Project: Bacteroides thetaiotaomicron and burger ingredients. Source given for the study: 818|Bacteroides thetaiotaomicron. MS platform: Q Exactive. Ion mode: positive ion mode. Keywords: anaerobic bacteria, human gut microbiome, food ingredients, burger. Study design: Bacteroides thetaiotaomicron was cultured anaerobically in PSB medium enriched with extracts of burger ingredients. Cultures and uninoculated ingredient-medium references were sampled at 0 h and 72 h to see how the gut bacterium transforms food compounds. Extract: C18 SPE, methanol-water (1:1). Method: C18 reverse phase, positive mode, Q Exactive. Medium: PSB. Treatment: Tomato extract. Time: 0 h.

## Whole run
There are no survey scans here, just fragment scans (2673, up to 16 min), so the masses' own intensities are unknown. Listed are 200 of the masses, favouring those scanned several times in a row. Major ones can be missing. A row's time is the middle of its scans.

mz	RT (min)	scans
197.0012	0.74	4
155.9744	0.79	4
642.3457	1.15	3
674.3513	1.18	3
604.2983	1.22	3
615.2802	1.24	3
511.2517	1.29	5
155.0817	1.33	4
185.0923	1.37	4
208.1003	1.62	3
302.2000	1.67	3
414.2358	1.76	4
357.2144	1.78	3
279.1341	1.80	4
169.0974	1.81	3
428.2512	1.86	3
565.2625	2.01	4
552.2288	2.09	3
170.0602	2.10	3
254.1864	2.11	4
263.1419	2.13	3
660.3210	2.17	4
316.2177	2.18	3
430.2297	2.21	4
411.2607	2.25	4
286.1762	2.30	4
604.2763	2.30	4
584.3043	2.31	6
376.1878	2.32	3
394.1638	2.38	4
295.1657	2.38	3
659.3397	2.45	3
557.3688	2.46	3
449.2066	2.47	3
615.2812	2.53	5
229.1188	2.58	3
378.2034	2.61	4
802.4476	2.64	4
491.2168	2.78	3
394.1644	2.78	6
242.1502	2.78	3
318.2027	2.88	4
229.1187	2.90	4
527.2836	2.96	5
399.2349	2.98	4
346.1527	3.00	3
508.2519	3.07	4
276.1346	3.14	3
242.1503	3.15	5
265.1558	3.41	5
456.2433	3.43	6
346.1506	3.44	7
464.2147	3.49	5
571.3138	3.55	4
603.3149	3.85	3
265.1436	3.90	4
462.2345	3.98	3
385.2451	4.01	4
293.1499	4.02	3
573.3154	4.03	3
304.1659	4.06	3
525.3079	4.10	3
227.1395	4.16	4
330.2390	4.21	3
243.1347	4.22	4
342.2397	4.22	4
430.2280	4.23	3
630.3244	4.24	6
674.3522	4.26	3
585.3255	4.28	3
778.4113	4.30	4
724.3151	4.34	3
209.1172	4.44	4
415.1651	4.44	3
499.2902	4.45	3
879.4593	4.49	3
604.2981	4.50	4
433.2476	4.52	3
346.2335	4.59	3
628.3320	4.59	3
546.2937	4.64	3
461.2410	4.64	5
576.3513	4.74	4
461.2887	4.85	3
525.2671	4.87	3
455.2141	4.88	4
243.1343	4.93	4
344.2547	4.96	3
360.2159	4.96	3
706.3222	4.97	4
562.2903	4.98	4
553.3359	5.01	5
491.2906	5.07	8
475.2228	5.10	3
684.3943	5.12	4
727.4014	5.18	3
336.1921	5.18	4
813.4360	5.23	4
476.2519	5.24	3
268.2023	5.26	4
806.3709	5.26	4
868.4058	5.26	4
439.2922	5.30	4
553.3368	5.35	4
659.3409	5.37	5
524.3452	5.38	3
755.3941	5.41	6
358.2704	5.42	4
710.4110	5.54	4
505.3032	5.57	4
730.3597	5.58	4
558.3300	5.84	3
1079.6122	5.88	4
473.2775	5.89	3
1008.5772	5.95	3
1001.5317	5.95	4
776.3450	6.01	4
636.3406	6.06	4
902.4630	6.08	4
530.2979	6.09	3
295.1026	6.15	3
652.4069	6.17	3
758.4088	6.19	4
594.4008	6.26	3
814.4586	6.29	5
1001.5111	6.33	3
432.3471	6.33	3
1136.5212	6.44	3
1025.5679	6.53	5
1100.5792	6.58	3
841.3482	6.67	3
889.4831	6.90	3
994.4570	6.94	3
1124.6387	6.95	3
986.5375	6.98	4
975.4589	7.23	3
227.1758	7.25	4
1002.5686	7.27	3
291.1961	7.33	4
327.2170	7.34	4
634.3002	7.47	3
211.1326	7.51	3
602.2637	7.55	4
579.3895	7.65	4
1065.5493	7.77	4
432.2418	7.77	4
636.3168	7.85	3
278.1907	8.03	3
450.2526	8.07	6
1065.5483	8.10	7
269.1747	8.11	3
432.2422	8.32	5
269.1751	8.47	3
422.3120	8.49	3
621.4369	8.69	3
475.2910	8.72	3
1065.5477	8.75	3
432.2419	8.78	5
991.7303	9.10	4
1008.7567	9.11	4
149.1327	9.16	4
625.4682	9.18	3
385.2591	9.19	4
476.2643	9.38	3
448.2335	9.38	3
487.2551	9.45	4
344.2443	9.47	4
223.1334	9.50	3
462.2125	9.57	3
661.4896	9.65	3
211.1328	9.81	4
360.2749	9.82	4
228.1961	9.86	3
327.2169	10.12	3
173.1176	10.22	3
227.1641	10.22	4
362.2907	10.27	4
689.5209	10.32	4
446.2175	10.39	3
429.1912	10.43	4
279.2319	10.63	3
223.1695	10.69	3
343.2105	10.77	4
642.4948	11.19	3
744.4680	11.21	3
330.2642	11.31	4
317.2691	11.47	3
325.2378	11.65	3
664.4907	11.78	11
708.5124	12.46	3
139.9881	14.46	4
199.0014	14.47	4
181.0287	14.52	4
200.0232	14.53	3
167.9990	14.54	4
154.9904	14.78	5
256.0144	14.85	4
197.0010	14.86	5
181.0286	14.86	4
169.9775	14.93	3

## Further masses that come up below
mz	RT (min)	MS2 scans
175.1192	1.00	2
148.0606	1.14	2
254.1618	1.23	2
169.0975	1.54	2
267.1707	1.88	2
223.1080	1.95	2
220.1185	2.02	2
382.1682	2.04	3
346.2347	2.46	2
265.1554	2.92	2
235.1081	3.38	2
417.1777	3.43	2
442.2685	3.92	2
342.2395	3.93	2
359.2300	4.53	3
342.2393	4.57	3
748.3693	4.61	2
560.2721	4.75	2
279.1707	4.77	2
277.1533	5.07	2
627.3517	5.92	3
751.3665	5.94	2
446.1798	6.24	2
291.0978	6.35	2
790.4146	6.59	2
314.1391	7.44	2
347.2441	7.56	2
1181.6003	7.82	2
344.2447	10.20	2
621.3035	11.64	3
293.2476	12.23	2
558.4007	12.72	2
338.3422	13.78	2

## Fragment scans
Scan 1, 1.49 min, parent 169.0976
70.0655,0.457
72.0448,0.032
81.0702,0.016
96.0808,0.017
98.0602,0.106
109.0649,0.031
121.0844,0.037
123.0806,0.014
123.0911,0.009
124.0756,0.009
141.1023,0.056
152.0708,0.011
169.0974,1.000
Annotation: Likely Cyclo(-Ala-Pro), CC1N=C(O)C2CCCN2C1=O (C8H12N2O2, [M+H]+). (p = 0.71).
Possible structures for C8H12N2O2 [M+H]+ (probability):
- Cyclo(-Ala-Pro), CC1N=C(O)C2CCCN2C1=O, p=71%
- not listed, p=29%
Peaks:
- 70.0655 C4H8N+ pyrrolinium (proline/pyrrolidine immonium)
- 72.0448 C3H6NO+
- 98.0602 C5H8NO+
- 109.0649 C7H9O+
- 141.1023 C7H13N2O+
- 169.0974 C8H13N2O2+ precursor

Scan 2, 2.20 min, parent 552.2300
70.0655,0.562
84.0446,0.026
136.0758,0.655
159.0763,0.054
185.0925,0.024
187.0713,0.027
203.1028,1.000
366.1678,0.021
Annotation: [M+H]+ of C24H33N5O10; a weak lead is CC(NC(=O)C(N)CC(=O)O)C(=O)NC(Cc1ccc(O)cc1)C(=O)N1CCCC1C(=O)NC(CO)C(=O)O or something close to it. (p = 0.52).
Possible structures for C24H33N5O10 [M+H]+ (probability):
- CC(NC(=O)C(N)CC(=O)O)C(=O)NC(Cc1ccc(O)cc1)C(=O)N1CCCC1C(=O)NC(CO)C(=O)O, p=24%
- NCC(=O)NC(CCC(=O)O)C(=O)NC(Cc1ccc(O)cc1)C(=O)N1CCCC1C(=O)NC(CO)C(=O)O (in silico), p=3%
- not listed, p=73%
Peaks:
- 70.0655 C4H8N+
- 136.0758 C8H10NO+
- 159.0763 C6H11N2O3+
- 203.1028 C8H15N2O4+

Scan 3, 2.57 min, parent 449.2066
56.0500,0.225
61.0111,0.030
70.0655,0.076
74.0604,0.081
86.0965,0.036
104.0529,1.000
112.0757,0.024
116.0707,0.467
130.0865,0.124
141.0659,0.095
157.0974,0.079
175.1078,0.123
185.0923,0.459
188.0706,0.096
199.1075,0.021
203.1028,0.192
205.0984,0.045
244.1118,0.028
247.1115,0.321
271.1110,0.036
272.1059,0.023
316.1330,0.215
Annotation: [M+H]+ of C18H32N4O7S; a weak lead is CSCCC(NC(=O)C(NC(=O)C(N)C(C)O)C(C)O)C(=O)N1CCCC1C(=O)O or something close to it. (p = 0.56).
Peaks:
- 56.0500 C3H6N+
- 70.0655 C4H8N+
- 74.0604 C3H8NO+
- 104.0529 C4H10NS+
- 116.0707 C5H10NO2+
- 130.0865 C6H12NO2+
- 141.0659 C6H9N2O2+
- 157.0974 C7H13N2O2+
- 175.1078 C7H15N2O3+
- 185.0923 C8H13N2O3+
- 188.0706 C11H10NO2+
- 203.1028 C8H15N2O4+
- 205.0984 C11H13N2O2+
- 247.1115 C10H19N2O3S+
- 316.1330 C13H22N3O4S+

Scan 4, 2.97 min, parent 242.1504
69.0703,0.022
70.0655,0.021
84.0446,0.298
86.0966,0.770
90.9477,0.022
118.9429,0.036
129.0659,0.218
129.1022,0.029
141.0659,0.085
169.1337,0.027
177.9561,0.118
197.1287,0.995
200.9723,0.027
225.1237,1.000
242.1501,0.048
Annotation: [M+H]+ of C11H19N3O3; a weak lead is CC(C)CC1NC(=O)C(CCC(N)=O)NC1=O or something close to it. (p = 0.64).
Peaks:
- 84.0446 C4H6NO+
- 86.0966 C5H12N+
- 129.0659 C5H9N2O2+
- 141.0659 C6H9N2O2+
- 197.1287 C10H17N2O2+
- 225.1237 C11H17N2O3+
- 242.1501 C11H20N3O3+ precursor

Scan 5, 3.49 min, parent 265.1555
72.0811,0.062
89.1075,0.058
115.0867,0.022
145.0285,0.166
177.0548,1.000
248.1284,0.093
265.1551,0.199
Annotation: Feruloylputrescine, C14H20N2O3, [M+H]+, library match (level 2). SMILES COc1cc(C=CC(=O)NCCCCN)ccc1O.
Peaks:
- 72.0811 C4H10N+
- 89.1075 C4H13N2+
- 115.0867 C5H11N2O+
- 145.0285 C9H5O2+
- 177.0548 C10H9O3+ feruloyl acylium
- 248.1284 C14H18NO3+
- 265.1551 C14H21N2O3+ precursor

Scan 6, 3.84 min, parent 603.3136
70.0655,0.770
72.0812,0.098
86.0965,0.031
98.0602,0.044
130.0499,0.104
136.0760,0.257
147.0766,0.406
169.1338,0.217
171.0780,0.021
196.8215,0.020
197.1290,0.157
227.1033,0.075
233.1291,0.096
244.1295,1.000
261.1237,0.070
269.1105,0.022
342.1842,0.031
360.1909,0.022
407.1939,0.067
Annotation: Likely CC(C)C(N)C(=O)N1CCCC1C(=O)NC(Cc1ccc(O)cc1)C(=O)N1CCCC1C(=O)NC(CCC(N)=O)C(=O)O or a close isomer (C29H42N6O8, [M+H]+). (p = 0.78).
Peaks:
- 70.0655 C4H8N+
- 72.0812 C4H10N+
- 98.0602 C5H8NO+
- 130.0499 C5H8NO3+
- 136.0760 C8H10NO+
- 147.0766 C5H11N2O3+
- 169.1338 C9H17N2O+
- 197.1290 C10H17N2O2+
- 233.1291 C13H17N2O2+
- 244.1295 C10H18N3O4+
- 261.1237 C14H17N2O3+
- 407.1939 C19H27N4O6+

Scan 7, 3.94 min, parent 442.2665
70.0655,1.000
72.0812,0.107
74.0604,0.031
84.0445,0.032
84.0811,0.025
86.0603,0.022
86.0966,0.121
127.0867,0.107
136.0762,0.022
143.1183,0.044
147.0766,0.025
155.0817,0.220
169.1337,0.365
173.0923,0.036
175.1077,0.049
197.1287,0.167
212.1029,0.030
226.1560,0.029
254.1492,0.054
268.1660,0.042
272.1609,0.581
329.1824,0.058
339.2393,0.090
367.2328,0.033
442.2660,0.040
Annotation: [M+H]+ of C20H35N5O6; a weak lead is CCC(C)C(N)C(=O)N1CCCC1C(=O)NCC(=O)NC(C(=O)NCC(=O)O)C(C)C or something close to it. (p = 0.51). Likely class: Polypeptides.
Peaks:
- 70.0655 C4H8N+
- 72.0812 C4H10N+
- 86.0966 C5H12N+
- 127.0867 C6H11N2O+
- 143.1183 C7H15N2O+
- 155.0817 C7H11N2O2+
- 169.1337 C9H17N2O+
- 175.1077 C7H15N2O3+
- 197.1287 C10H17N2O2+
- 254.1492 C12H20N3O3+
- 268.1660 C13H22N3O3+
- 272.1609 C12H22N3O4+
- 329.1824 C14H25N4O5+
- 339.2393 C17H31N4O3+
- 442.2660 C20H36N5O6+ precursor

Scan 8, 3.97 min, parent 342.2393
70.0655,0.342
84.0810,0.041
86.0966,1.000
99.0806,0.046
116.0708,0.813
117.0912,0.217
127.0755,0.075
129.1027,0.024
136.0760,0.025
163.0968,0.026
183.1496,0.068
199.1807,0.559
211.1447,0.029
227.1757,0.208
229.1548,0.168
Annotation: [M+H]+ of C17H31N3O4; a weak lead is Ile-Ile-Pro, CCC(C)C(N)C(=O)NC(C(=O)N1CCCC1C(=O)O)C(C)CC or something close to it. (p = 0.52).
Possible structures for C17H31N3O4 [M+H]+ (probability):
- Ile-Ile-Pro, CCC(C)C(N)C(=O)NC(C(=O)N1CCCC1C(=O)O)C(C)CC, p=25%
- Ile-Leu-Pro, CCC(C)C(N)C(=O)NC(CC(C)C)C(=O)N1CCCC1C(=O)O, p=8%
- Leu-Ile-Pro, CCC(C)C(NC(=O)C(N)CC(C)C)C(=O)N1CCCC1C(=O)O, p=5%
- Leu-Leu-Pro, CC(C)CC(N)C(=O)NC(CC(C)C)C(=O)N1CCCC1C(=O)O, p=5%
- not listed, p=57%
Peaks:
- 70.0655 C4H8N+
- 84.0810 C5H10N+
- 86.0966 C5H12N+
- 99.0806 C6H11O+
- 116.0708 C5H10NO2+
- 117.0912 C6H13O2+
- 127.0755 C7H11O2+
- 183.1496 C10H19N2O+
- 199.1807 C11H23N2O+
- 227.1757 C12H23N2O2+
- 229.1548 C11H21N2O3+

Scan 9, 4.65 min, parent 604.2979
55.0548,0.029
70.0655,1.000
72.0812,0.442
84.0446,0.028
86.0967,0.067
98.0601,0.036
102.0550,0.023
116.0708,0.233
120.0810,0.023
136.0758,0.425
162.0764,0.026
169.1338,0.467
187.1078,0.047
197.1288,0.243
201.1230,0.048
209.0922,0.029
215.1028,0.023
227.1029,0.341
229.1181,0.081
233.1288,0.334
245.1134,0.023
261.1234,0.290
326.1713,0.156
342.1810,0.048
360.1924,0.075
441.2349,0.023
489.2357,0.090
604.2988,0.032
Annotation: [M+H]+ of C29H41N5O9; a weak lead is beta-casochemotide-1, CC(C)C(NC(=O)C1CCCN1C(=O)C(N)Cc1ccc(O)cc1)C(=O)NC(CCC(=O)O)C(=O)N1CCCC1C(=O)O or something close to it. (p = 0.53).
Possible structures for C29H41N5O9 [M+H]+ (probability):
- beta-casochemotide-1, CC(C)C(NC(=O)C1CCCN1C(=O)C(N)Cc1ccc(O)cc1)C(=O)NC(CCC(=O)O)C(=O)N1CCCC1C(=O)O, p=50%
- not listed, p=50%
Peaks:
- 70.0655 C4H8N+
- 72.0812 C4H10N+
- 86.0967 C5H12N+
- 116.0708 C5H10NO2+
- 136.0758 C8H10NO+
- 169.1338 C9H17N2O+
- 187.1078 C8H15N2O3+
- 197.1288 C10H17N2O2+
- 201.1230 C9H17N2O3+
- 227.1029 C10H15N2O4+
- 229.1181 C10H17N2O4+
- 233.1288 C13H17N2O2+
- 261.1234 C14H17N2O3+
- 326.1713 C15H24N3O5+
- 342.1810 C19H24N3O3+
- 360.1924 C19H26N3O4+
- 489.2357 C24H33N4O7+
- 604.2988 C29H42N5O9+ precursor

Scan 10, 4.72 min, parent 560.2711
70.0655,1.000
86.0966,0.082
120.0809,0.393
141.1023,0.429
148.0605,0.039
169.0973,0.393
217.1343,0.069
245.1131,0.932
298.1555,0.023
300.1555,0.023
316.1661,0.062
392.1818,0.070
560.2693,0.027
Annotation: Likely CC(N)C(=O)N1CCCC1C(=O)NC(Cc1ccccc1)C(=O)N1CCCC1C(=O)NC(CCC(=O)O)C(=O)O or a close isomer (C27H37N5O8, [M+H]+). (p = 0.77). Likely class: Polypeptides.
Peaks:
- 70.0655 C4H8N+
- 86.0966 C5H12N+
- 120.0809 C8H10N+
- 141.1023 C7H13N2O+
- 169.0973 C8H13N2O2+
- 217.1343 C13H17N2O+
- 245.1131 C10H17N2O5+
- 316.1661 C17H22N3O3+
- 392.1818 C19H26N3O6+
- 560.2693 C27H38N5O8+ precursor

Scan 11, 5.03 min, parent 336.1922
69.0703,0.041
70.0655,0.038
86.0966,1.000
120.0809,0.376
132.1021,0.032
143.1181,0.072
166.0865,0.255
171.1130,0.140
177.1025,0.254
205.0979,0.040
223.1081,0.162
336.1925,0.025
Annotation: [M+H]+ of C17H25N3O4; a weak lead is Ile-Gly-Phe, CCC(C)C(N)C(=O)NCC(=O)NC(Cc1ccccc1)C(=O)O or something close to it. (p = 0.61). Likely class: Polypeptides.
Peaks:
- 69.0703 C5H9+
- 86.0966 C5H12N+
- 120.0809 C8H10N+
- 143.1181 C7H15N2O+
- 166.0865 C9H12NO2+
- 171.1130 C8H15N2O2+
- 177.1025 C10H13N2O+
- 223.1081 C11H15N2O3+
- 336.1925 C17H26N3O4+ precursor

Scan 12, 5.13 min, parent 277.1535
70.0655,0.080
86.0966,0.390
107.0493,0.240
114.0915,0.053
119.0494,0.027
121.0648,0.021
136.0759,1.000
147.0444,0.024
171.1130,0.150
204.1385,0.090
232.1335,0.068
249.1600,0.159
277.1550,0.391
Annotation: Cyclo(Tyr-Leu), CC(C)CC1NC(=O)C(Cc2ccc(O)cc2)NC1=O or a close isomer (C15H20N2O3, [M+H]+). (p = 0.93).
Peaks:
- 70.0655 C4H8N+
- 86.0966 C5H12N+
- 107.0493 C7H7O+
- 114.0915 C6H12NO+
- 136.0759 C8H10NO+
- 171.1130 C8H15N2O2+
- 204.1385 C13H18NO+
- 232.1335 C14H18NO2+
- 249.1600 C14H21N2O2+
- 277.1550 C15H21N2O3+ precursor

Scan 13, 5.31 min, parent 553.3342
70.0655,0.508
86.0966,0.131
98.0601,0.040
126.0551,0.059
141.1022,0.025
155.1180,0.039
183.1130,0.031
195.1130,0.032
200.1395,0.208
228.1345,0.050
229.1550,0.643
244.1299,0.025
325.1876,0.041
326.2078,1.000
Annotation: [M+H]+ of C26H44N6O7; a weak lead is CCC(C)C(NC(=O)C(N)CC(N)=O)C(=O)N1CCCC1C(=O)N1CCCC1C(=O)NC(CC(C)C)C(=O)O or something close to it. (p = 0.53). Likely class: Polypeptides.
Peaks:
- 70.0655 C4H8N+
- 86.0966 C5H12N+
- 98.0601 C5H8NO+
- 126.0551 C6H8NO2+
- 200.1395 C9H18N3O2+
- 228.1345 C10H18N3O3+
- 229.1550 C11H21N2O3+
- 325.1876 C15H25N4O4+
- 326.2078 C16H28N3O4+

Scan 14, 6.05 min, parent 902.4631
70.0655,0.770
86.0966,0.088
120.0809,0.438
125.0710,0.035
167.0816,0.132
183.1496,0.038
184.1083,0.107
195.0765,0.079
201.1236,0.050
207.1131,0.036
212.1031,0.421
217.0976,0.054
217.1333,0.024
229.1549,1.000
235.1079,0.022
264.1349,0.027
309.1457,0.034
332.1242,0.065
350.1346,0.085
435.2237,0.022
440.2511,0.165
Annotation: [M+H]+ of C42H63N9O13; a weak lead is CCC(C)C(NC(=O)C1CCCN1C(=O)C(CC(N)=O)NC(=O)C1CCCN1C(=O)C(NC(=O)C(CC(=O)O)NC(=O)C(CO)NC(=O)C(N)Cc1ccccc1)C(C)CC)C(=O)O or something close to it. (p = 0.51). Likely class: Peptidomimetics.
Possible structures for C42H63N9O13 [M+H]+ (probability):
- CCC(C)C(NC(=O)C1CCCN1C(=O)C(CC(N)=O)NC(=O)C1CCCN1C(=O)C(NC(=O)C(CC(=O)O)NC(=O)C(CO)NC(=O)C(N)Cc1ccccc1)C(C)CC)C(=O)O, p=28%
- CCC(C)C(NC(=O)C(CC(=O)O)NC(=O)C(CO)NC(=O)C(N)Cc1ccccc1)C(=O)N1CCCC1C(=O)NC(CC(N)=O)C(=O)N1CCCC1C(=O)NC(CC(C)C)C(=O)O (in silico), p=3%
- not listed, p=69%
Peaks:
- 70.0655 C4H8N+
- 86.0966 C5H12N+
- 120.0809 C8H10N+
- 167.0816 C8H11N2O2+
- 184.1083 C8H14N3O2+
- 195.0765 C9H11N2O3+
- 201.1236 C9H17N2O3+
- 212.1031 C9H14N3O3+
- 217.0976 C12H13N2O2+
- 229.1549 C11H21N2O3+
- 332.1242 C16H18N3O5+
- 350.1346 C16H20N3O6+

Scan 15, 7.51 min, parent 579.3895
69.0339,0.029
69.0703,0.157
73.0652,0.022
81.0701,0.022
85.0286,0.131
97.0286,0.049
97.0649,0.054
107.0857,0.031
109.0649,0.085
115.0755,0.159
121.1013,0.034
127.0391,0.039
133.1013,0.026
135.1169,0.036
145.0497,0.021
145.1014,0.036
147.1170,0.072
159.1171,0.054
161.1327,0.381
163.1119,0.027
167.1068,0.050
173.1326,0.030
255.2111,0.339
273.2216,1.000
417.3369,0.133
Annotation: Tentative: Timosaponin a1 (C33H54O8, [M+H]+), CC1CCC2(OC1)OC1CC3C4CCC5CC(OC6OC(CO)C(O)C(O)C6O)CCC5(C)C4CCC3(C)C1C2C, or a close isomer.
Peaks:
- 69.0703 C5H9+
- 81.0701 C6H9+
- 85.0286 C4H5O2+
- 97.0286 C5H5O2+
- 107.0857 C8H11+
- 115.0755 C6H11O2+
- 121.1013 C9H13+
- 127.0391 C6H7O3+
- 133.1013 C10H13+
- 145.0497 C6H9O4+
- 145.1014 C11H13+
- 147.1170 C11H15+
- 159.1171 C12H15+
- 161.1327 C12H17+
- 173.1326 C13H17+
- 255.2111 C19H27+
- 273.2216 C19H29O+

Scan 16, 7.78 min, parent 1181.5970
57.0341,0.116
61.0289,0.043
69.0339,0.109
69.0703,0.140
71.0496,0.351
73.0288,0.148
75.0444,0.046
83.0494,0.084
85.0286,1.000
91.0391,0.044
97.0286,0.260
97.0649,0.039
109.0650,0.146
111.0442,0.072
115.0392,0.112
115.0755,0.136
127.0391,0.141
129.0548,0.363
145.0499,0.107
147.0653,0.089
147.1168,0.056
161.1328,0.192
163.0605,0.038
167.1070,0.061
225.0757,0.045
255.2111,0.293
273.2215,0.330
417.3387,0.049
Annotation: [M+H]+ of C56H92O26; a weak lead is CC1CCC2(OC1)OC1CC3C4CCC5CC(OC6OC(CO)C(OC7OC(CO)C(O)C(OC8OCC(O)C(O)C8O)C7OC7OC(CO)C(O)C(O)C7O)C(O)C6OC6OC(C)C(O)C(O)C6O)CCC5(C)C4CCC3(C)C1C2C or something close to it. (p = 0.53).
Peaks:
- 57.0341 C3H5O+
- 61.0289 C2H5O2+
- 69.0339 C4H5O+
- 69.0703 C5H9+
- 71.0496 C4H7O+
- 73.0288 C3H5O2+
- 75.0444 C3H7O2+
- 83.0494 C5H7O+
- 85.0286 C4H5O2+
- 91.0391 C3H7O3+
- 97.0286 C5H5O2+
- 109.0650 C7H9O+
- 111.0442 C6H7O2+
- 115.0392 C5H7O3+
- 115.0755 C6H11O2+
- 127.0391 C6H7O3+
- 129.0548 C6H9O3+
- 145.0499 C6H9O4+
- 147.0653 C6H11O4+
- 147.1168 C11H15+
- 161.1328 C12H17+
- 167.1070 C10H15O2+
- 225.0757 C11H13O5+
- 255.2111 C19H27+
- 273.2215 C19H29O+

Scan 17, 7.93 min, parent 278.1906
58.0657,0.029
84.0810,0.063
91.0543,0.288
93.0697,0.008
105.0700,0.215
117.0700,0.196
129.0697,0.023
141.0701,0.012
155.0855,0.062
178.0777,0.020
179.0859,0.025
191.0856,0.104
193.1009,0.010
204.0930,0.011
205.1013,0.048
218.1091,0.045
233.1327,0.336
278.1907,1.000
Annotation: [M+H]+ of Amitriptyline (C20H23N); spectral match. CN(C)CCC=C1c2ccccc2CCc2ccccc21.
Peaks:
- 58.0657 C3H8N+ dimethyliminium
- 84.0810 C5H10N+
- 91.0543 C7H7+ benzyl/tropylium
- 105.0700 C8H9+
- 117.0700 C9H9+
- 129.0697 C10H9+
- 141.0701 C11H9+
- 155.0855 C12H11+
- 179.0859 C14H11+
- 191.0856 C15H11+
- 193.1009 C15H13+
- 205.1013 C16H13+
- 218.1091 C17H14+•
- 233.1327 C18H17+
- 278.1907 C20H24N+ precursor

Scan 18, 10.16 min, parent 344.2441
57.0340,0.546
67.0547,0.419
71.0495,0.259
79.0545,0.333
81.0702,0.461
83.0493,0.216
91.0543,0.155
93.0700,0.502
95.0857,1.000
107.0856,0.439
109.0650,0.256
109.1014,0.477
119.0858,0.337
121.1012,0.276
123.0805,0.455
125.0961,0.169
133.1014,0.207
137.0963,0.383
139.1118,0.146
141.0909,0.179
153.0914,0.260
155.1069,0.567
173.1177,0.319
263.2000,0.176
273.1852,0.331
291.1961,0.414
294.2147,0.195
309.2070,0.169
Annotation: Tentatively the lipid FA 18:3;O3 (C18H30O5, [M+NH4]+). (p = 0.57).
Peaks:
- 57.0340 C3H5O+
- 67.0547 C5H7+
- 71.0495 C4H7O+
- 79.0545 C6H7+
- 81.0702 C6H9+
- 83.0493 C5H7O+
- 91.0543 C7H7+
- 93.0700 C7H9+
- 95.0857 C7H11+
- 107.0856 C8H11+
- 109.0650 C7H9O+
- 109.1014 C8H13+
- 119.0858 C9H11+
- 121.1012 C9H13+
- 123.0805 C8H11O+
- 125.0961 C8H13O+
- 133.1014 C10H13+
- 137.0963 C9H13O+
- 139.1118 C9H15O+
- 141.0909 C8H13O2+
- 153.0914 C9H13O2+
- 155.1069 C9H15O2+
- 173.1177 C9H17O3+
- 263.2000 C17H27O2+
- 273.1852 C18H25O2+
- 291.1961 C18H27O3+
- 309.2070 C18H29O4+

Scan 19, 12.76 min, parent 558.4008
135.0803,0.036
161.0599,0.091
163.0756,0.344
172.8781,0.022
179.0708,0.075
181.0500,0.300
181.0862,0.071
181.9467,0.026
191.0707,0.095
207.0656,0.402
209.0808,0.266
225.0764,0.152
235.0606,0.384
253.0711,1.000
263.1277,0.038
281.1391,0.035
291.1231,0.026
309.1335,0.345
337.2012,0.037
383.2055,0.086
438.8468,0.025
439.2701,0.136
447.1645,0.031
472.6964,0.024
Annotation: [M+NH4]+ of C30H52O8; a weak lead is tetrapentyl cyclohexane-1,2,4,5-tetracarboxylate, CCCCCOC(=O)C1CC(C(=O)OCCCCC)C(C(=O)OCCCCC)CC1C(=O)OCCCCC or something close to it. (p = 0.51). Likely class: Carboxylic acids and derivatives.
Peaks:
- 161.0599 C10H9O2+
- 163.0756 C10H11O2+
- 179.0708 C10H11O3+
- 181.0500 C9H9O4+
- 181.0862 C10H13O3+
- 191.0707 C11H11O3+
- 207.0656 C11H11O4+
- 209.0808 C11H13O4+
- 225.0764 C11H13O5+
- 235.0606 C12H11O5+
- 253.0711 C12H13O6+

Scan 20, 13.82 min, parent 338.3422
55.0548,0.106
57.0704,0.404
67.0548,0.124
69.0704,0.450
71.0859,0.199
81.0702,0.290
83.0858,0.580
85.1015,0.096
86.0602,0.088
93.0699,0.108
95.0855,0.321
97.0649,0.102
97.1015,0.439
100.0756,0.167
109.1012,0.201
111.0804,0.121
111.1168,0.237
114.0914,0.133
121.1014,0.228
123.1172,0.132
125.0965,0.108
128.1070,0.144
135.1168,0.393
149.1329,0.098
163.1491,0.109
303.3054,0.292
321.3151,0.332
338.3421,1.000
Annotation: [M+H]+ of FA 22:1 amide, C22H43NO; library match, given at the level the spectrum supports.
Peaks:
- 55.0548 C4H7+
- 57.0704 C4H9+
- 67.0548 C5H7+
- 69.0704 C5H9+
- 71.0859 C5H11+
- 81.0702 C6H9+
- 83.0858 C6H11+
- 85.1015 C6H13+
- 86.0602 C4H8NO+
- 93.0699 C7H9+
- 95.0855 C7H11+
- 97.0649 C6H9O+
- 97.1015 C7H13+
- 100.0756 C5H10NO+
- 109.1012 C8H13+
- 111.0804 C7H11O+
- 111.1168 C8H15+
- 114.0914 C6H12NO+
- 121.1014 C9H13+
- 123.1172 C9H15+
- 125.0965 C8H13O+
- 128.1070 C7H14NO+
- 135.1168 C10H15+
- 149.1329 C11H17+
- 163.1491 C12H19+
- 303.3054 C22H39+
- 321.3151 C22H41O+
- 338.3421 C22H44NO+ precursor

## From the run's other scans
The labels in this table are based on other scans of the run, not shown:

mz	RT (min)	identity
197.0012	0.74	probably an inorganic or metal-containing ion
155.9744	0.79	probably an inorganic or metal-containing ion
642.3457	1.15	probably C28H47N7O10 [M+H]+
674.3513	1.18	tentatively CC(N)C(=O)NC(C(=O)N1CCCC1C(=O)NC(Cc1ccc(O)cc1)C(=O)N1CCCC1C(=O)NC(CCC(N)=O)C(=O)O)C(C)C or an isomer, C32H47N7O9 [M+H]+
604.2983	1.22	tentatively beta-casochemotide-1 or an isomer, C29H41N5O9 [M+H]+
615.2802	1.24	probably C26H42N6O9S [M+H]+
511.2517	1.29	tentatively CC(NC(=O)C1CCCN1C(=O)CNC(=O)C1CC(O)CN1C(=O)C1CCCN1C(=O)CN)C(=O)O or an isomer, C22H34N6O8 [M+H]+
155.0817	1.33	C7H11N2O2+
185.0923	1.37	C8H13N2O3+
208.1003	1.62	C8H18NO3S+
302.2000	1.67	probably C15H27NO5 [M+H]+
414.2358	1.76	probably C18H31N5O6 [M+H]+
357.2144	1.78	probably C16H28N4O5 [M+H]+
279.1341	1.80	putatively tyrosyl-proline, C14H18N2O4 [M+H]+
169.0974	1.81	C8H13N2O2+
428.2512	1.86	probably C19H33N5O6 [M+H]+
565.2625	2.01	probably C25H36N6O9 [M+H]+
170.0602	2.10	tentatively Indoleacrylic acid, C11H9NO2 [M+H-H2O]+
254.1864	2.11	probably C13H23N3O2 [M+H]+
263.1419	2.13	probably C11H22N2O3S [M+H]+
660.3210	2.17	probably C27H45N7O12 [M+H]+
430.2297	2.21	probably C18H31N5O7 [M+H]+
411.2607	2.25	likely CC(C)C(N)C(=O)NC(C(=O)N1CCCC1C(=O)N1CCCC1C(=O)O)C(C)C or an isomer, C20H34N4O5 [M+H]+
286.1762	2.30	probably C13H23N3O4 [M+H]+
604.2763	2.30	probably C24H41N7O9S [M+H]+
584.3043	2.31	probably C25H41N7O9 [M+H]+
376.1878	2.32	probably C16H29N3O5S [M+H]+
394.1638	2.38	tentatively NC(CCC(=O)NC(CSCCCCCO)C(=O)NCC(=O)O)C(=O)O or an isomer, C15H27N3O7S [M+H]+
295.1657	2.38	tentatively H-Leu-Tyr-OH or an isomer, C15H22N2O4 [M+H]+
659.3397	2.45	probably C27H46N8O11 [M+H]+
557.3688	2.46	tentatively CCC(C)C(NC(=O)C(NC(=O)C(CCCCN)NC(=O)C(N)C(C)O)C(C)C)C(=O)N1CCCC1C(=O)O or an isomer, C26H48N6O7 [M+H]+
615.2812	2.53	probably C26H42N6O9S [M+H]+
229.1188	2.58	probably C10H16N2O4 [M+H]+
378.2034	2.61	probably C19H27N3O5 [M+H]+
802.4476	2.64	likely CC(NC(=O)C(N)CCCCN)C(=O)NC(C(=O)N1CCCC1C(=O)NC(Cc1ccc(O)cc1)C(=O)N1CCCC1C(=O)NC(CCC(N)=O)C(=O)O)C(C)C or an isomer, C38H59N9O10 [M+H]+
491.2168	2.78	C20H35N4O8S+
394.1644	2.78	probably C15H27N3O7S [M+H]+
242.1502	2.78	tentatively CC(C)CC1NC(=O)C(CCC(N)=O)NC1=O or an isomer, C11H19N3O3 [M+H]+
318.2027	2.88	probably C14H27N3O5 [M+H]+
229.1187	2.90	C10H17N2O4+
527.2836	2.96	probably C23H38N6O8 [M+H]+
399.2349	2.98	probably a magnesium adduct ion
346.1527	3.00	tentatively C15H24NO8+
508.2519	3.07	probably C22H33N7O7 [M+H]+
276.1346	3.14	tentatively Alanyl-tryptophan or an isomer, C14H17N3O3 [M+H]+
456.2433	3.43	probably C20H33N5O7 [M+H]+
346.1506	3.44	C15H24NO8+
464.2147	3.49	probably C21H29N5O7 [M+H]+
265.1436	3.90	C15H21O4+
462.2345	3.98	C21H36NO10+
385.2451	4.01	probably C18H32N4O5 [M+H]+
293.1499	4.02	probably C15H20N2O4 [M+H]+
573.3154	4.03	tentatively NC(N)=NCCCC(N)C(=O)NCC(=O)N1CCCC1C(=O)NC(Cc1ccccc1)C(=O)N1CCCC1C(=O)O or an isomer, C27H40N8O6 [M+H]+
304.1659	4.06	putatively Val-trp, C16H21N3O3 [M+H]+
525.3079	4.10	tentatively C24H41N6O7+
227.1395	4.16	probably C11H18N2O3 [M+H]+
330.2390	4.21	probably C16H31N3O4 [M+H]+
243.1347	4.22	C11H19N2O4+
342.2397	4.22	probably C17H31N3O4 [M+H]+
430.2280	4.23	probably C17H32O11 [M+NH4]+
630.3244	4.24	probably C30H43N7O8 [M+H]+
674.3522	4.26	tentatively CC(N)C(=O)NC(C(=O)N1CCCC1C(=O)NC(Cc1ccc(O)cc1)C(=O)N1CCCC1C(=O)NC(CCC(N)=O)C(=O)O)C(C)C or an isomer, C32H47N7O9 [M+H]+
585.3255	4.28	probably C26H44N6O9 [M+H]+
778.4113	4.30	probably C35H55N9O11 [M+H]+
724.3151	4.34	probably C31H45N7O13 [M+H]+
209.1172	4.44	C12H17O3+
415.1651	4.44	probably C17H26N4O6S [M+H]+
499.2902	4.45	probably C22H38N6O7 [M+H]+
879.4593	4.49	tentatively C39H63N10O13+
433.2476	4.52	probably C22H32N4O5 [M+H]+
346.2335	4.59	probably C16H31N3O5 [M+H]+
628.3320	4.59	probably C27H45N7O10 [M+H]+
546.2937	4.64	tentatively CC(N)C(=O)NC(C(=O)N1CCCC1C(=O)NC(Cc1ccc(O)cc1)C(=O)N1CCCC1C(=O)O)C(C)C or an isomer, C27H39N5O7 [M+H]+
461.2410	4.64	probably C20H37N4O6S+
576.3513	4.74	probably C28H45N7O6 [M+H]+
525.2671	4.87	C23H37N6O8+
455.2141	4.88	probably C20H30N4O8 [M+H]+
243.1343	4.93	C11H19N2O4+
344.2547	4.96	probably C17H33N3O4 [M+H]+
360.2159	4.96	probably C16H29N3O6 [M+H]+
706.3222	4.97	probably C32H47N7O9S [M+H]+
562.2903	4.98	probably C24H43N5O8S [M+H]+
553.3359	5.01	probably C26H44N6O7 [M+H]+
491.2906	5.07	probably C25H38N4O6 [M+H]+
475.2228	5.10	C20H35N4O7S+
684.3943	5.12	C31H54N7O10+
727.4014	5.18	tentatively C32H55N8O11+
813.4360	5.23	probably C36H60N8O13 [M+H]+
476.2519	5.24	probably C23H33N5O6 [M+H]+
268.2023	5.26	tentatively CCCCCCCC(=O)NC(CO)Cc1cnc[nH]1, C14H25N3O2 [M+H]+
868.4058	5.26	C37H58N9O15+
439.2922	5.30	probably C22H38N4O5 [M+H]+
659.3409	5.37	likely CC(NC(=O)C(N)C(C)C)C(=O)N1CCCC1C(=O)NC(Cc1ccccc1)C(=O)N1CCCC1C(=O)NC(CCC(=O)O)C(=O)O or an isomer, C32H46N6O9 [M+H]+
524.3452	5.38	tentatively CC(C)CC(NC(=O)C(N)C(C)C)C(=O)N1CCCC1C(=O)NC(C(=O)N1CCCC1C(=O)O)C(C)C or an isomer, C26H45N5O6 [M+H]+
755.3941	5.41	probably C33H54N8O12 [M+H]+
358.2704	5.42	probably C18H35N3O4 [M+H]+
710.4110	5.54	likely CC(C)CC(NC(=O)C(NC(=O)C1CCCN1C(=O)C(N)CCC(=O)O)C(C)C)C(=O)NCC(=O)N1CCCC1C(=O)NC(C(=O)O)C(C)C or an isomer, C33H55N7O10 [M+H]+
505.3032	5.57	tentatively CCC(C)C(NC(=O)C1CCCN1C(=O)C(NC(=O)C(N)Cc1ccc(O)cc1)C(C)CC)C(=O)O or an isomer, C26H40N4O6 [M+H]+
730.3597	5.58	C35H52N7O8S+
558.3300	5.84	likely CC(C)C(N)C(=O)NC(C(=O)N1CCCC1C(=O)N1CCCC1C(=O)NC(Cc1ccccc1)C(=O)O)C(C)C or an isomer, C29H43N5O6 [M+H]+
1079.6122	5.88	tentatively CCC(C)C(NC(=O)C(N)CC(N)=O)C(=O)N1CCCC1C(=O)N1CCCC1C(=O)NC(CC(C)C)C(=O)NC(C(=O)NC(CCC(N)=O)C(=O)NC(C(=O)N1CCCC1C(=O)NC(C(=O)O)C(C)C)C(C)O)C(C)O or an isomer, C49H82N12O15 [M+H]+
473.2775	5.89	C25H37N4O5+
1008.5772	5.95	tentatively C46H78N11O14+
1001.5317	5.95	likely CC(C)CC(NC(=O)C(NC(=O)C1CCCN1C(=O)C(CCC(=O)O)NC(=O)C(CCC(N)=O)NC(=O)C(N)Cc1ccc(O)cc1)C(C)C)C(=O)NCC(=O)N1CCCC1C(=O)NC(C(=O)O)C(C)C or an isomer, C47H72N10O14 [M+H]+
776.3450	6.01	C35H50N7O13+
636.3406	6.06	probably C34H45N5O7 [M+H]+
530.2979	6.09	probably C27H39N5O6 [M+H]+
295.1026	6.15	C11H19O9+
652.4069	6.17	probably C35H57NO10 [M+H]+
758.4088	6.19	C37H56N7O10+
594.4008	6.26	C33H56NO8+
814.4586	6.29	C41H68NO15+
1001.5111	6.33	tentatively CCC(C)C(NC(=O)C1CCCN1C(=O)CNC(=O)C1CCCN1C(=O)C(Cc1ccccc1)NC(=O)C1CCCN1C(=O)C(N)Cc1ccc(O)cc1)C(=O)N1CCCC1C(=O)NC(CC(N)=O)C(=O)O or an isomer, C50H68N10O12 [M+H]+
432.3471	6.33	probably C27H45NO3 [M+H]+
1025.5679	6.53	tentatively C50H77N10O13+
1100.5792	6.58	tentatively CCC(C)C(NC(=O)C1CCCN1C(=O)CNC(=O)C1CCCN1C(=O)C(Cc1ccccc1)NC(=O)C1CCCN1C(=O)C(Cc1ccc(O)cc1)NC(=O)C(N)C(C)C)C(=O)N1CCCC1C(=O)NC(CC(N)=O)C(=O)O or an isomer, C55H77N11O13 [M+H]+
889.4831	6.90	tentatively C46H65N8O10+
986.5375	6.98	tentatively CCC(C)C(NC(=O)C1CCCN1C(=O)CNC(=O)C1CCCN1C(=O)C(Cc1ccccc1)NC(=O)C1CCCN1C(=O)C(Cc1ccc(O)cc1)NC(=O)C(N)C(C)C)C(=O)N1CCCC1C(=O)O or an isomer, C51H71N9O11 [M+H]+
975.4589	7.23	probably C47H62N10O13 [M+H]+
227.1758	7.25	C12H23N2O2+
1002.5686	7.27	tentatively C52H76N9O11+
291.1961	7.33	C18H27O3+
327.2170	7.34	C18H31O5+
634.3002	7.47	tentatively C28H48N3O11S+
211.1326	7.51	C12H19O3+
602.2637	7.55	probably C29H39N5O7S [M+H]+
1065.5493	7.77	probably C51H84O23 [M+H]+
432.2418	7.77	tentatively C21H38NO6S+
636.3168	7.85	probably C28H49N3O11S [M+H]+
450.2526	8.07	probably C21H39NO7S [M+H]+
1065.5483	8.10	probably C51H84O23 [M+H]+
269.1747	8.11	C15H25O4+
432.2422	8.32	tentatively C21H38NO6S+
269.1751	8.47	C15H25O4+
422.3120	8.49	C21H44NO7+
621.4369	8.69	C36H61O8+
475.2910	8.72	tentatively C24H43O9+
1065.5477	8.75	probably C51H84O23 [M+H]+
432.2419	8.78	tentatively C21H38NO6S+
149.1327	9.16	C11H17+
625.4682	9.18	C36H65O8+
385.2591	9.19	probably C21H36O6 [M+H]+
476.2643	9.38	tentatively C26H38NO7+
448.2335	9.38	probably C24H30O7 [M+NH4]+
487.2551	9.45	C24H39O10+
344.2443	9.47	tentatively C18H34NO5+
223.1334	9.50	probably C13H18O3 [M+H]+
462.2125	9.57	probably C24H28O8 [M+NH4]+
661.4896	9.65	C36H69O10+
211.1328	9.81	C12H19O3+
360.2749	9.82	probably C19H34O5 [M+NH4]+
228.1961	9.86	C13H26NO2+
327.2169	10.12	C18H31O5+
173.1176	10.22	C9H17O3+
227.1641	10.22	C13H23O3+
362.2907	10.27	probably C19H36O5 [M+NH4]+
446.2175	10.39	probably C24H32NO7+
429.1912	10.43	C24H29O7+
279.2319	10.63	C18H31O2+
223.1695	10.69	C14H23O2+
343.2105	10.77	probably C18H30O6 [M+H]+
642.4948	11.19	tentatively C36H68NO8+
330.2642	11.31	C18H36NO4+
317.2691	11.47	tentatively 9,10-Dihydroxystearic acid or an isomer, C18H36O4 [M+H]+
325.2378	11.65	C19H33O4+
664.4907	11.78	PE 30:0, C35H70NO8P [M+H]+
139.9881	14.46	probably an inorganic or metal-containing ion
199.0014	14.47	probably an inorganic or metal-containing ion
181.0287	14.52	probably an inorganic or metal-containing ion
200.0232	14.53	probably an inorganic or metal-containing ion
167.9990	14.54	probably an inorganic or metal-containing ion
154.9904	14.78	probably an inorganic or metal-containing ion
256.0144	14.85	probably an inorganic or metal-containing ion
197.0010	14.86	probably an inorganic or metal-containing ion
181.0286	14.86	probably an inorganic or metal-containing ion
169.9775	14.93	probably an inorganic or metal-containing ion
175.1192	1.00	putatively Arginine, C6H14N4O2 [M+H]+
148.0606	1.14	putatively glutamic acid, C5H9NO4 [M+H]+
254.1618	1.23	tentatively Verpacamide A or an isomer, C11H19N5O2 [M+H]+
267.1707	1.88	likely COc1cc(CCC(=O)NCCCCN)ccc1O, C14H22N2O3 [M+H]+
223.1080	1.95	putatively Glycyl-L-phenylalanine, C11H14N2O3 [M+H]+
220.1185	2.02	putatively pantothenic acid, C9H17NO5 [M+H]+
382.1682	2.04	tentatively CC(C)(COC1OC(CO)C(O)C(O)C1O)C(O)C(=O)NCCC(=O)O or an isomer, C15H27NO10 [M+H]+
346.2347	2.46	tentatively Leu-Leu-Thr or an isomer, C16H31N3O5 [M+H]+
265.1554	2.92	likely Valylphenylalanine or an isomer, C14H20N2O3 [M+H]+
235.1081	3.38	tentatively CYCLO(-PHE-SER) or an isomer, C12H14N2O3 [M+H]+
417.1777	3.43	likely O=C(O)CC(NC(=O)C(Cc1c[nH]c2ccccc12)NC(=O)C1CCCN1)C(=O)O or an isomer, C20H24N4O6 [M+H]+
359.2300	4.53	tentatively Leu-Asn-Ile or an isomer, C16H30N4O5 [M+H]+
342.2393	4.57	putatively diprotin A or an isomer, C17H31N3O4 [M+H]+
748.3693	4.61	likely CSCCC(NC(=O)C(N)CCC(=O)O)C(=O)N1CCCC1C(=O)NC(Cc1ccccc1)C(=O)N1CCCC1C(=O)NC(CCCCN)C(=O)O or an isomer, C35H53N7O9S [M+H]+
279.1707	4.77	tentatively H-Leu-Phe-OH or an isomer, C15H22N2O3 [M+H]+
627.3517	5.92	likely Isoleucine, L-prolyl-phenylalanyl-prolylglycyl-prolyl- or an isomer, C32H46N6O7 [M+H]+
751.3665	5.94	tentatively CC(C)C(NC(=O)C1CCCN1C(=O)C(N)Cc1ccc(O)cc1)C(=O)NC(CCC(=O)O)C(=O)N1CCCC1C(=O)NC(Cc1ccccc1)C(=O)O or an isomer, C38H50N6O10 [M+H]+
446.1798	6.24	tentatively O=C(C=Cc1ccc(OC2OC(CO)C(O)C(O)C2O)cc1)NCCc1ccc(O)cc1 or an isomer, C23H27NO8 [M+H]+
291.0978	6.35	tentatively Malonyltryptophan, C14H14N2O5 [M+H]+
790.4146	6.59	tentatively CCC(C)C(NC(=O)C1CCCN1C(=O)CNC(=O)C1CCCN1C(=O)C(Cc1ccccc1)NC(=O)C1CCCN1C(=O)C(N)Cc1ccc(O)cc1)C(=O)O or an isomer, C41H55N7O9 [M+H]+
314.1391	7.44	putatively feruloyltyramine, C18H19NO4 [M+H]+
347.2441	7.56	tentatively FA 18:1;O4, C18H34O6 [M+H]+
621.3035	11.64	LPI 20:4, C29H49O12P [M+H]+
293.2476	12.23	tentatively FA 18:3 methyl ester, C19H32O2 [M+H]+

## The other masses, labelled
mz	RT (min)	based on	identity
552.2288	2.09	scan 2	tentatively CC(NC(=O)C(N)CC(=O)O)C(=O)NC(Cc1ccc(O)cc1)C(=O)N1CCCC1C(=O)NC(CO)C(=O)O or an isomer, C24H33N5O10 [M+H]+
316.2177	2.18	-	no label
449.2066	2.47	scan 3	tentatively CSCCC(NC(=O)C(NC(=O)C(N)C(C)O)C(C)O)C(=O)N1CCCC1C(=O)O or an isomer, C18H32N4O7S [M+H]+
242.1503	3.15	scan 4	tentatively CC(C)CC1NC(=O)C(CCC(N)=O)NC1=O or an isomer, C11H19N3O3 [M+H]+
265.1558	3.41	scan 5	putatively Feruloylputrescine, C14H20N2O3 [M+H]+
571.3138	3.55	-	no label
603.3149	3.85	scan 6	likely CC(C)C(N)C(=O)N1CCCC1C(=O)NC(Cc1ccc(O)cc1)C(=O)N1CCCC1C(=O)NC(CCC(N)=O)C(=O)O or an isomer, C29H42N6O8 [M+H]+
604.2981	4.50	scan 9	tentatively beta-casochemotide-1 or an isomer, C29H41N5O9 [M+H]+
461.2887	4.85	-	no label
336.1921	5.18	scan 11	tentatively Ile-Gly-Phe or an isomer, C17H25N3O4 [M+H]+
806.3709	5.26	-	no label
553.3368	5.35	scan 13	tentatively CCC(C)C(NC(=O)C(N)CC(N)=O)C(=O)N1CCCC1C(=O)N1CCCC1C(=O)NC(CC(C)C)C(=O)O or an isomer, C26H44N6O7 [M+H]+
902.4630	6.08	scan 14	tentatively CCC(C)C(NC(=O)C1CCCN1C(=O)C(CC(N)=O)NC(=O)C1CCCN1C(=O)C(NC(=O)C(CC(=O)O)NC(=O)C(CO)NC(=O)C(N)Cc1ccccc1)C(C)CC)C(=O)O or an isomer, C42H63N9O13 [M+H]+
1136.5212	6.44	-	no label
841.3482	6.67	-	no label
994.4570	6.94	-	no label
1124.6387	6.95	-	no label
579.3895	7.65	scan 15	tentatively Timosaponin a1 or an isomer, C33H54O8 [M+H]+
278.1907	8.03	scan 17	putatively Amitriptyline, C20H23N [M+H]+
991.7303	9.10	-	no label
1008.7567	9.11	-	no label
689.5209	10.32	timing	probably [2M+H]+ of the molecule that gives 362.2907 (C19H36O5)
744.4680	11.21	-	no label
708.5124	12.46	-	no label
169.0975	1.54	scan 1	likely Cyclo(-Ala-Pro), C8H12N2O2 [M+H]+
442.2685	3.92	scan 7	tentatively CCC(C)C(N)C(=O)N1CCCC1C(=O)NCC(=O)NC(C(=O)NCC(=O)O)C(C)C or an isomer, C20H35N5O6 [M+H]+
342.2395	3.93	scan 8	tentatively Ile-Ile-Pro or an isomer, C17H31N3O4 [M+H]+
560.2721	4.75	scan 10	likely CC(N)C(=O)N1CCCC1C(=O)NC(Cc1ccccc1)C(=O)N1CCCC1C(=O)NC(CCC(=O)O)C(=O)O or an isomer, C27H37N5O8 [M+H]+
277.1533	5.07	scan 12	Cyclo(Tyr-Leu) or an isomer, C15H20N2O3 [M+H]+
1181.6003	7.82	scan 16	tentatively CC1CCC2(OC1)OC1CC3C4CCC5CC(OC6OC(CO)C(OC7OC(CO)C(O)C(OC8OCC(O)C(O)C8O)C7OC7OC(CO)C(O)C(O)C7O)C(O)C6OC6OC(C)C(O)C(O)C6O)CCC5(C)C4CCC3(C)C1C2C or an isomer, C56H92O26 [M+H]+
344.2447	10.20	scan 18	tentatively FA 18:3;O3, C18H30O5 [M+NH4]+
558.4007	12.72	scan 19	tentatively tetrapentyl cyclohexane-1,2,4,5-tetracarboxylate or an isomer, C30H52O8 [M+NH4]+, usually a lab contaminant
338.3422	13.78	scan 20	putatively FA 22:1 amide, C22H43NO [M+H]+, usually a lab contaminant

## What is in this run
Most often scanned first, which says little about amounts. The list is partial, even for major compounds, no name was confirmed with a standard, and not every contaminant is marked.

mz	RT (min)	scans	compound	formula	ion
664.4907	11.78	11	PE 30:0	C35H70NO8P	[M+H]+
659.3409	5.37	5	likely CC(NC(=O)C(N)C(C)C)C(=O)N1CCCC1C(=O)NC(Cc1ccccc1)C(=O)N1CCCC1C(=O)NC(CCC(=O)O)C(=O)O or an isomer	C32H46N6O9	[M+H]+
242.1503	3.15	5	tentatively CC(C)CC1NC(=O)C(CCC(N)=O)NC1=O or an isomer	C11H19N3O3	[M+H]+
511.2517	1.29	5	tentatively CC(NC(=O)C1CCCN1C(=O)CNC(=O)C1CC(O)CN1C(=O)C1CCCN1C(=O)CN)C(=O)O or an isomer	C22H34N6O8	[M+H]+
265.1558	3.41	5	putatively Feruloylputrescine	C14H20N2O3	[M+H]+
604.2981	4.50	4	tentatively beta-casochemotide-1 or an isomer	C29H41N5O9	[M+H]+
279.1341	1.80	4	putatively tyrosyl-proline	C14H18N2O4	[M+H]+
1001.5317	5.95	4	likely CC(C)CC(NC(=O)C(NC(=O)C1CCCN1C(=O)C(CCC(=O)O)NC(=O)C(CCC(N)=O)NC(=O)C(N)Cc1ccc(O)cc1)C(C)C)C(=O)NCC(=O)N1CCCC1C(=O)NC(C(=O)O)C(C)C or an isomer	C47H72N10O14	[M+H]+
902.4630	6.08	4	tentatively CCC(C)C(NC(=O)C1CCCN1C(=O)C(CC(N)=O)NC(=O)C1CCCN1C(=O)C(NC(=O)C(CC(=O)O)NC(=O)C(CO)NC(=O)C(N)Cc1ccccc1)C(C)CC)C(=O)O or an isomer	C42H63N9O13	[M+H]+
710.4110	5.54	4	likely CC(C)CC(NC(=O)C(NC(=O)C1CCCN1C(=O)C(N)CCC(=O)O)C(C)C)C(=O)NCC(=O)N1CCCC1C(=O)NC(C(=O)O)C(C)C or an isomer	C33H55N7O10	[M+H]+
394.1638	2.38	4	tentatively NC(CCC(=O)NC(CSCCCCCO)C(=O)NCC(=O)O)C(=O)O or an isomer	C15H27N3O7S	[M+H]+
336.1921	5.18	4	tentatively Ile-Gly-Phe or an isomer	C17H25N3O4	[M+H]+
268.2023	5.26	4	tentatively CCCCCCCC(=O)NC(CO)Cc1cnc[nH]1	C14H25N3O2	[M+H]+
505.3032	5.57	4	tentatively CCC(C)C(NC(=O)C1CCCN1C(=O)C(NC(=O)C(N)Cc1ccc(O)cc1)C(C)CC)C(=O)O or an isomer	C26H40N4O6	[M+H]+
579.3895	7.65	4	tentatively Timosaponin a1 or an isomer	C33H54O8	[M+H]+
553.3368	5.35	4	tentatively CCC(C)C(NC(=O)C(N)CC(N)=O)C(=O)N1CCCC1C(=O)N1CCCC1C(=O)NC(CC(C)C)C(=O)O or an isomer	C26H44N6O7	[M+H]+
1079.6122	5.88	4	tentatively CCC(C)C(NC(=O)C(N)CC(N)=O)C(=O)N1CCCC1C(=O)N1CCCC1C(=O)NC(CC(C)C)C(=O)NC(C(=O)NC(CCC(N)=O)C(=O)NC(C(=O)N1CCCC1C(=O)NC(C(=O)O)C(C)C)C(C)O)C(C)O or an isomer	C49H82N12O15	[M+H]+
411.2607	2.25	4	likely CC(C)C(N)C(=O)NC(C(=O)N1CCCC1C(=O)N1CCCC1C(=O)O)C(C)C or an isomer	C20H34N4O5	[M+H]+
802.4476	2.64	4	likely CC(NC(=O)C(N)CCCCN)C(=O)NC(C(=O)N1CCCC1C(=O)NC(Cc1ccc(O)cc1)C(=O)N1CCCC1C(=O)NC(CCC(N)=O)C(=O)O)C(C)C or an isomer	C38H59N9O10	[M+H]+
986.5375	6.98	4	tentatively CCC(C)C(NC(=O)C1CCCN1C(=O)CNC(=O)C1CCCN1C(=O)C(Cc1ccccc1)NC(=O)C1CCCN1C(=O)C(Cc1ccc(O)cc1)NC(=O)C(N)C(C)C)C(=O)N1CCCC1C(=O)O or an isomer	C51H71N9O11	[M+H]+
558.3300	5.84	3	likely CC(C)C(N)C(=O)NC(C(=O)N1CCCC1C(=O)N1CCCC1C(=O)NC(Cc1ccccc1)C(=O)O)C(C)C or an isomer	C29H43N5O6	[M+H]+
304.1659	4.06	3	putatively Val-trp	C16H21N3O3	[M+H]+
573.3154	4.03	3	tentatively NC(N)=NCCCC(N)C(=O)NCC(=O)N1CCCC1C(=O)NC(Cc1ccccc1)C(=O)N1CCCC1C(=O)O or an isomer	C27H40N8O6	[M+H]+
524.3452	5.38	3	tentatively CC(C)CC(NC(=O)C(N)C(C)C)C(=O)N1CCCC1C(=O)NC(C(=O)N1CCCC1C(=O)O)C(C)C or an isomer	C26H45N5O6	[M+H]+
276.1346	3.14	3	tentatively Alanyl-tryptophan or an isomer	C14H17N3O3	[M+H]+
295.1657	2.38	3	tentatively H-Leu-Tyr-OH or an isomer	C15H22N2O4	[M+H]+
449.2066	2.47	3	tentatively CSCCC(NC(=O)C(NC(=O)C(N)C(C)O)C(C)O)C(=O)N1CCCC1C(=O)O or an isomer	C18H32N4O7S	[M+H]+
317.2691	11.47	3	tentatively 9,10-Dihydroxystearic acid or an isomer	C18H36O4	[M+H]+
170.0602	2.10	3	tentatively Indoleacrylic acid	C11H9NO2	[M+H-H2O]+
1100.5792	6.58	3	tentatively CCC(C)C(NC(=O)C1CCCN1C(=O)CNC(=O)C1CCCN1C(=O)C(Cc1ccccc1)NC(=O)C1CCCN1C(=O)C(Cc1ccc(O)cc1)NC(=O)C(N)C(C)C)C(=O)N1CCCC1C(=O)NC(CC(N)=O)C(=O)O or an isomer	C55H77N11O13	[M+H]+
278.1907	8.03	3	putatively Amitriptyline	C20H23N	[M+H]+
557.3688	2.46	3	tentatively CCC(C)C(NC(=O)C(NC(=O)C(CCCCN)NC(=O)C(N)C(C)O)C(C)C)C(=O)N1CCCC1C(=O)O or an isomer	C26H48N6O7	[M+H]+
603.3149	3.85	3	likely CC(C)C(N)C(=O)N1CCCC1C(=O)NC(Cc1ccc(O)cc1)C(=O)N1CCCC1C(=O)NC(CCC(N)=O)C(=O)O or an isomer	C29H42N6O8	[M+H]+
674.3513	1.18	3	tentatively CC(N)C(=O)NC(C(=O)N1CCCC1C(=O)NC(Cc1ccc(O)cc1)C(=O)N1CCCC1C(=O)NC(CCC(N)=O)C(=O)O)C(C)C or an isomer	C32H47N7O9	[M+H]+
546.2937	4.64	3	tentatively CC(N)C(=O)NC(C(=O)N1CCCC1C(=O)NC(Cc1ccc(O)cc1)C(=O)N1CCCC1C(=O)O)C(C)C or an isomer	C27H39N5O7	[M+H]+
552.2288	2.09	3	tentatively CC(NC(=O)C(N)CC(=O)O)C(=O)NC(Cc1ccc(O)cc1)C(=O)N1CCCC1C(=O)NC(CO)C(=O)O or an isomer	C24H33N5O10	[M+H]+
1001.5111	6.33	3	tentatively CCC(C)C(NC(=O)C1CCCN1C(=O)CNC(=O)C1CCCN1C(=O)C(Cc1ccccc1)NC(=O)C1CCCN1C(=O)C(N)Cc1ccc(O)cc1)C(=O)N1CCCC1C(=O)NC(CC(N)=O)C(=O)O or an isomer	C50H68N10O12	[M+H]+
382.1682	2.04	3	tentatively CC(C)(COC1OC(CO)C(O)C(O)C1O)C(O)C(=O)NCCC(=O)O or an isomer	C15H27NO10	[M+H]+
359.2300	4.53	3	tentatively Leu-Asn-Ile or an isomer	C16H30N4O5	[M+H]+
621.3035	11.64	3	LPI 20:4	C29H49O12P	[M+H]+
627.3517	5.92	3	likely Isoleucine, L-prolyl-phenylalanyl-prolylglycyl-prolyl- or an isomer	C32H46N6O7	[M+H]+
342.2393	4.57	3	putatively diprotin A or an isomer	C17H31N3O4	[M+H]+
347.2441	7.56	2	tentatively FA 18:1;O4	C18H34O6	[M+H]+
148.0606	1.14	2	putatively glutamic acid	C5H9NO4	[M+H]+
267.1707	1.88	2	likely COc1cc(CCC(=O)NCCCCN)ccc1O	C14H22N2O3	[M+H]+
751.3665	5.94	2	tentatively CC(C)C(NC(=O)C1CCCN1C(=O)C(N)Cc1ccc(O)cc1)C(=O)NC(CCC(=O)O)C(=O)N1CCCC1C(=O)NC(Cc1ccccc1)C(=O)O or an isomer	C38H50N6O10	[M+H]+
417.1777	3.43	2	likely O=C(O)CC(NC(=O)C(Cc1c[nH]c2ccccc12)NC(=O)C1CCCN1)C(=O)O or an isomer	C20H24N4O6	[M+H]+
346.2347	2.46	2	tentatively Leu-Leu-Thr or an isomer	C16H31N3O5	[M+H]+
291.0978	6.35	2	tentatively Malonyltryptophan	C14H14N2O5	[M+H]+
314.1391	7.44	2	putatively feruloyltyramine	C18H19NO4	[M+H]+
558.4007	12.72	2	tentatively tetrapentyl cyclohexane-1,2,4,5-tetracarboxylate or an isomer, usually a lab contaminant	C30H52O8	[M+NH4]+
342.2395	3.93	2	tentatively Ile-Ile-Pro or an isomer	C17H31N3O4	[M+H]+
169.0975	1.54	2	likely Cyclo(-Ala-Pro)	C8H12N2O2	[M+H]+
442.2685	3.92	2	tentatively CCC(C)C(N)C(=O)N1CCCC1C(=O)NCC(=O)NC(C(=O)NCC(=O)O)C(C)C or an isomer	C20H35N5O6	[M+H]+
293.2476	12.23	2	tentatively FA 18:3 methyl ester	C19H32O2	[M+H]+
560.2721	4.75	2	likely CC(N)C(=O)N1CCCC1C(=O)NC(Cc1ccccc1)C(=O)N1CCCC1C(=O)NC(CCC(=O)O)C(=O)O or an isomer	C27H37N5O8	[M+H]+
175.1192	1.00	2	putatively Arginine	C6H14N4O2	[M+H]+
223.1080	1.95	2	putatively Glycyl-L-phenylalanine	C11H14N2O3	[M+H]+
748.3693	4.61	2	likely CSCCC(NC(=O)C(N)CCC(=O)O)C(=O)N1CCCC1C(=O)NC(Cc1ccccc1)C(=O)N1CCCC1C(=O)NC(CCCCN)C(=O)O or an isomer	C35H53N7O9S	[M+H]+
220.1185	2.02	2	putatively pantothenic acid	C9H17NO5	[M+H]+
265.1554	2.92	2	likely Valylphenylalanine or an isomer	C14H20N2O3	[M+H]+
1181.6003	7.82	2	tentatively CC1CCC2(OC1)OC1CC3C4CCC5CC(OC6OC(CO)C(OC7OC(CO)C(O)C(OC8OCC(O)C(O)C8O)C7OC7OC(CO)C(O)C(O)C7O)C(O)C6OC6OC(C)C(O)C(O)C6O)CCC5(C)C4CCC3(C)C1C2C or an isomer	C56H92O26	[M+H]+
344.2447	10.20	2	tentatively FA 18:3;O3	C18H30O5	[M+NH4]+
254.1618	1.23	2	tentatively Verpacamide A or an isomer	C11H19N5O2	[M+H]+
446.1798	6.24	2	tentatively O=C(C=Cc1ccc(OC2OC(CO)C(O)C(O)C2O)cc1)NCCc1ccc(O)cc1 or an isomer	C23H27NO8	[M+H]+
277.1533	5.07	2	Cyclo(Tyr-Leu) or an isomer	C15H20N2O3	[M+H]+
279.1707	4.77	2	tentatively H-Leu-Phe-OH or an isomer	C15H22N2O3	[M+H]+
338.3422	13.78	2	putatively FA 22:1 amide, usually a lab contaminant	C22H43NO	[M+H]+
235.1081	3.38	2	tentatively CYCLO(-PHE-SER) or an isomer	C12H14N2O3	[M+H]+
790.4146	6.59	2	tentatively CCC(C)C(NC(=O)C1CCCN1C(=O)CNC(=O)C1CCCN1C(=O)C(Cc1ccccc1)NC(=O)C1CCCN1C(=O)C(N)Cc1ccc(O)cc1)C(=O)O or an isomer	C41H55N7O9	[M+H]+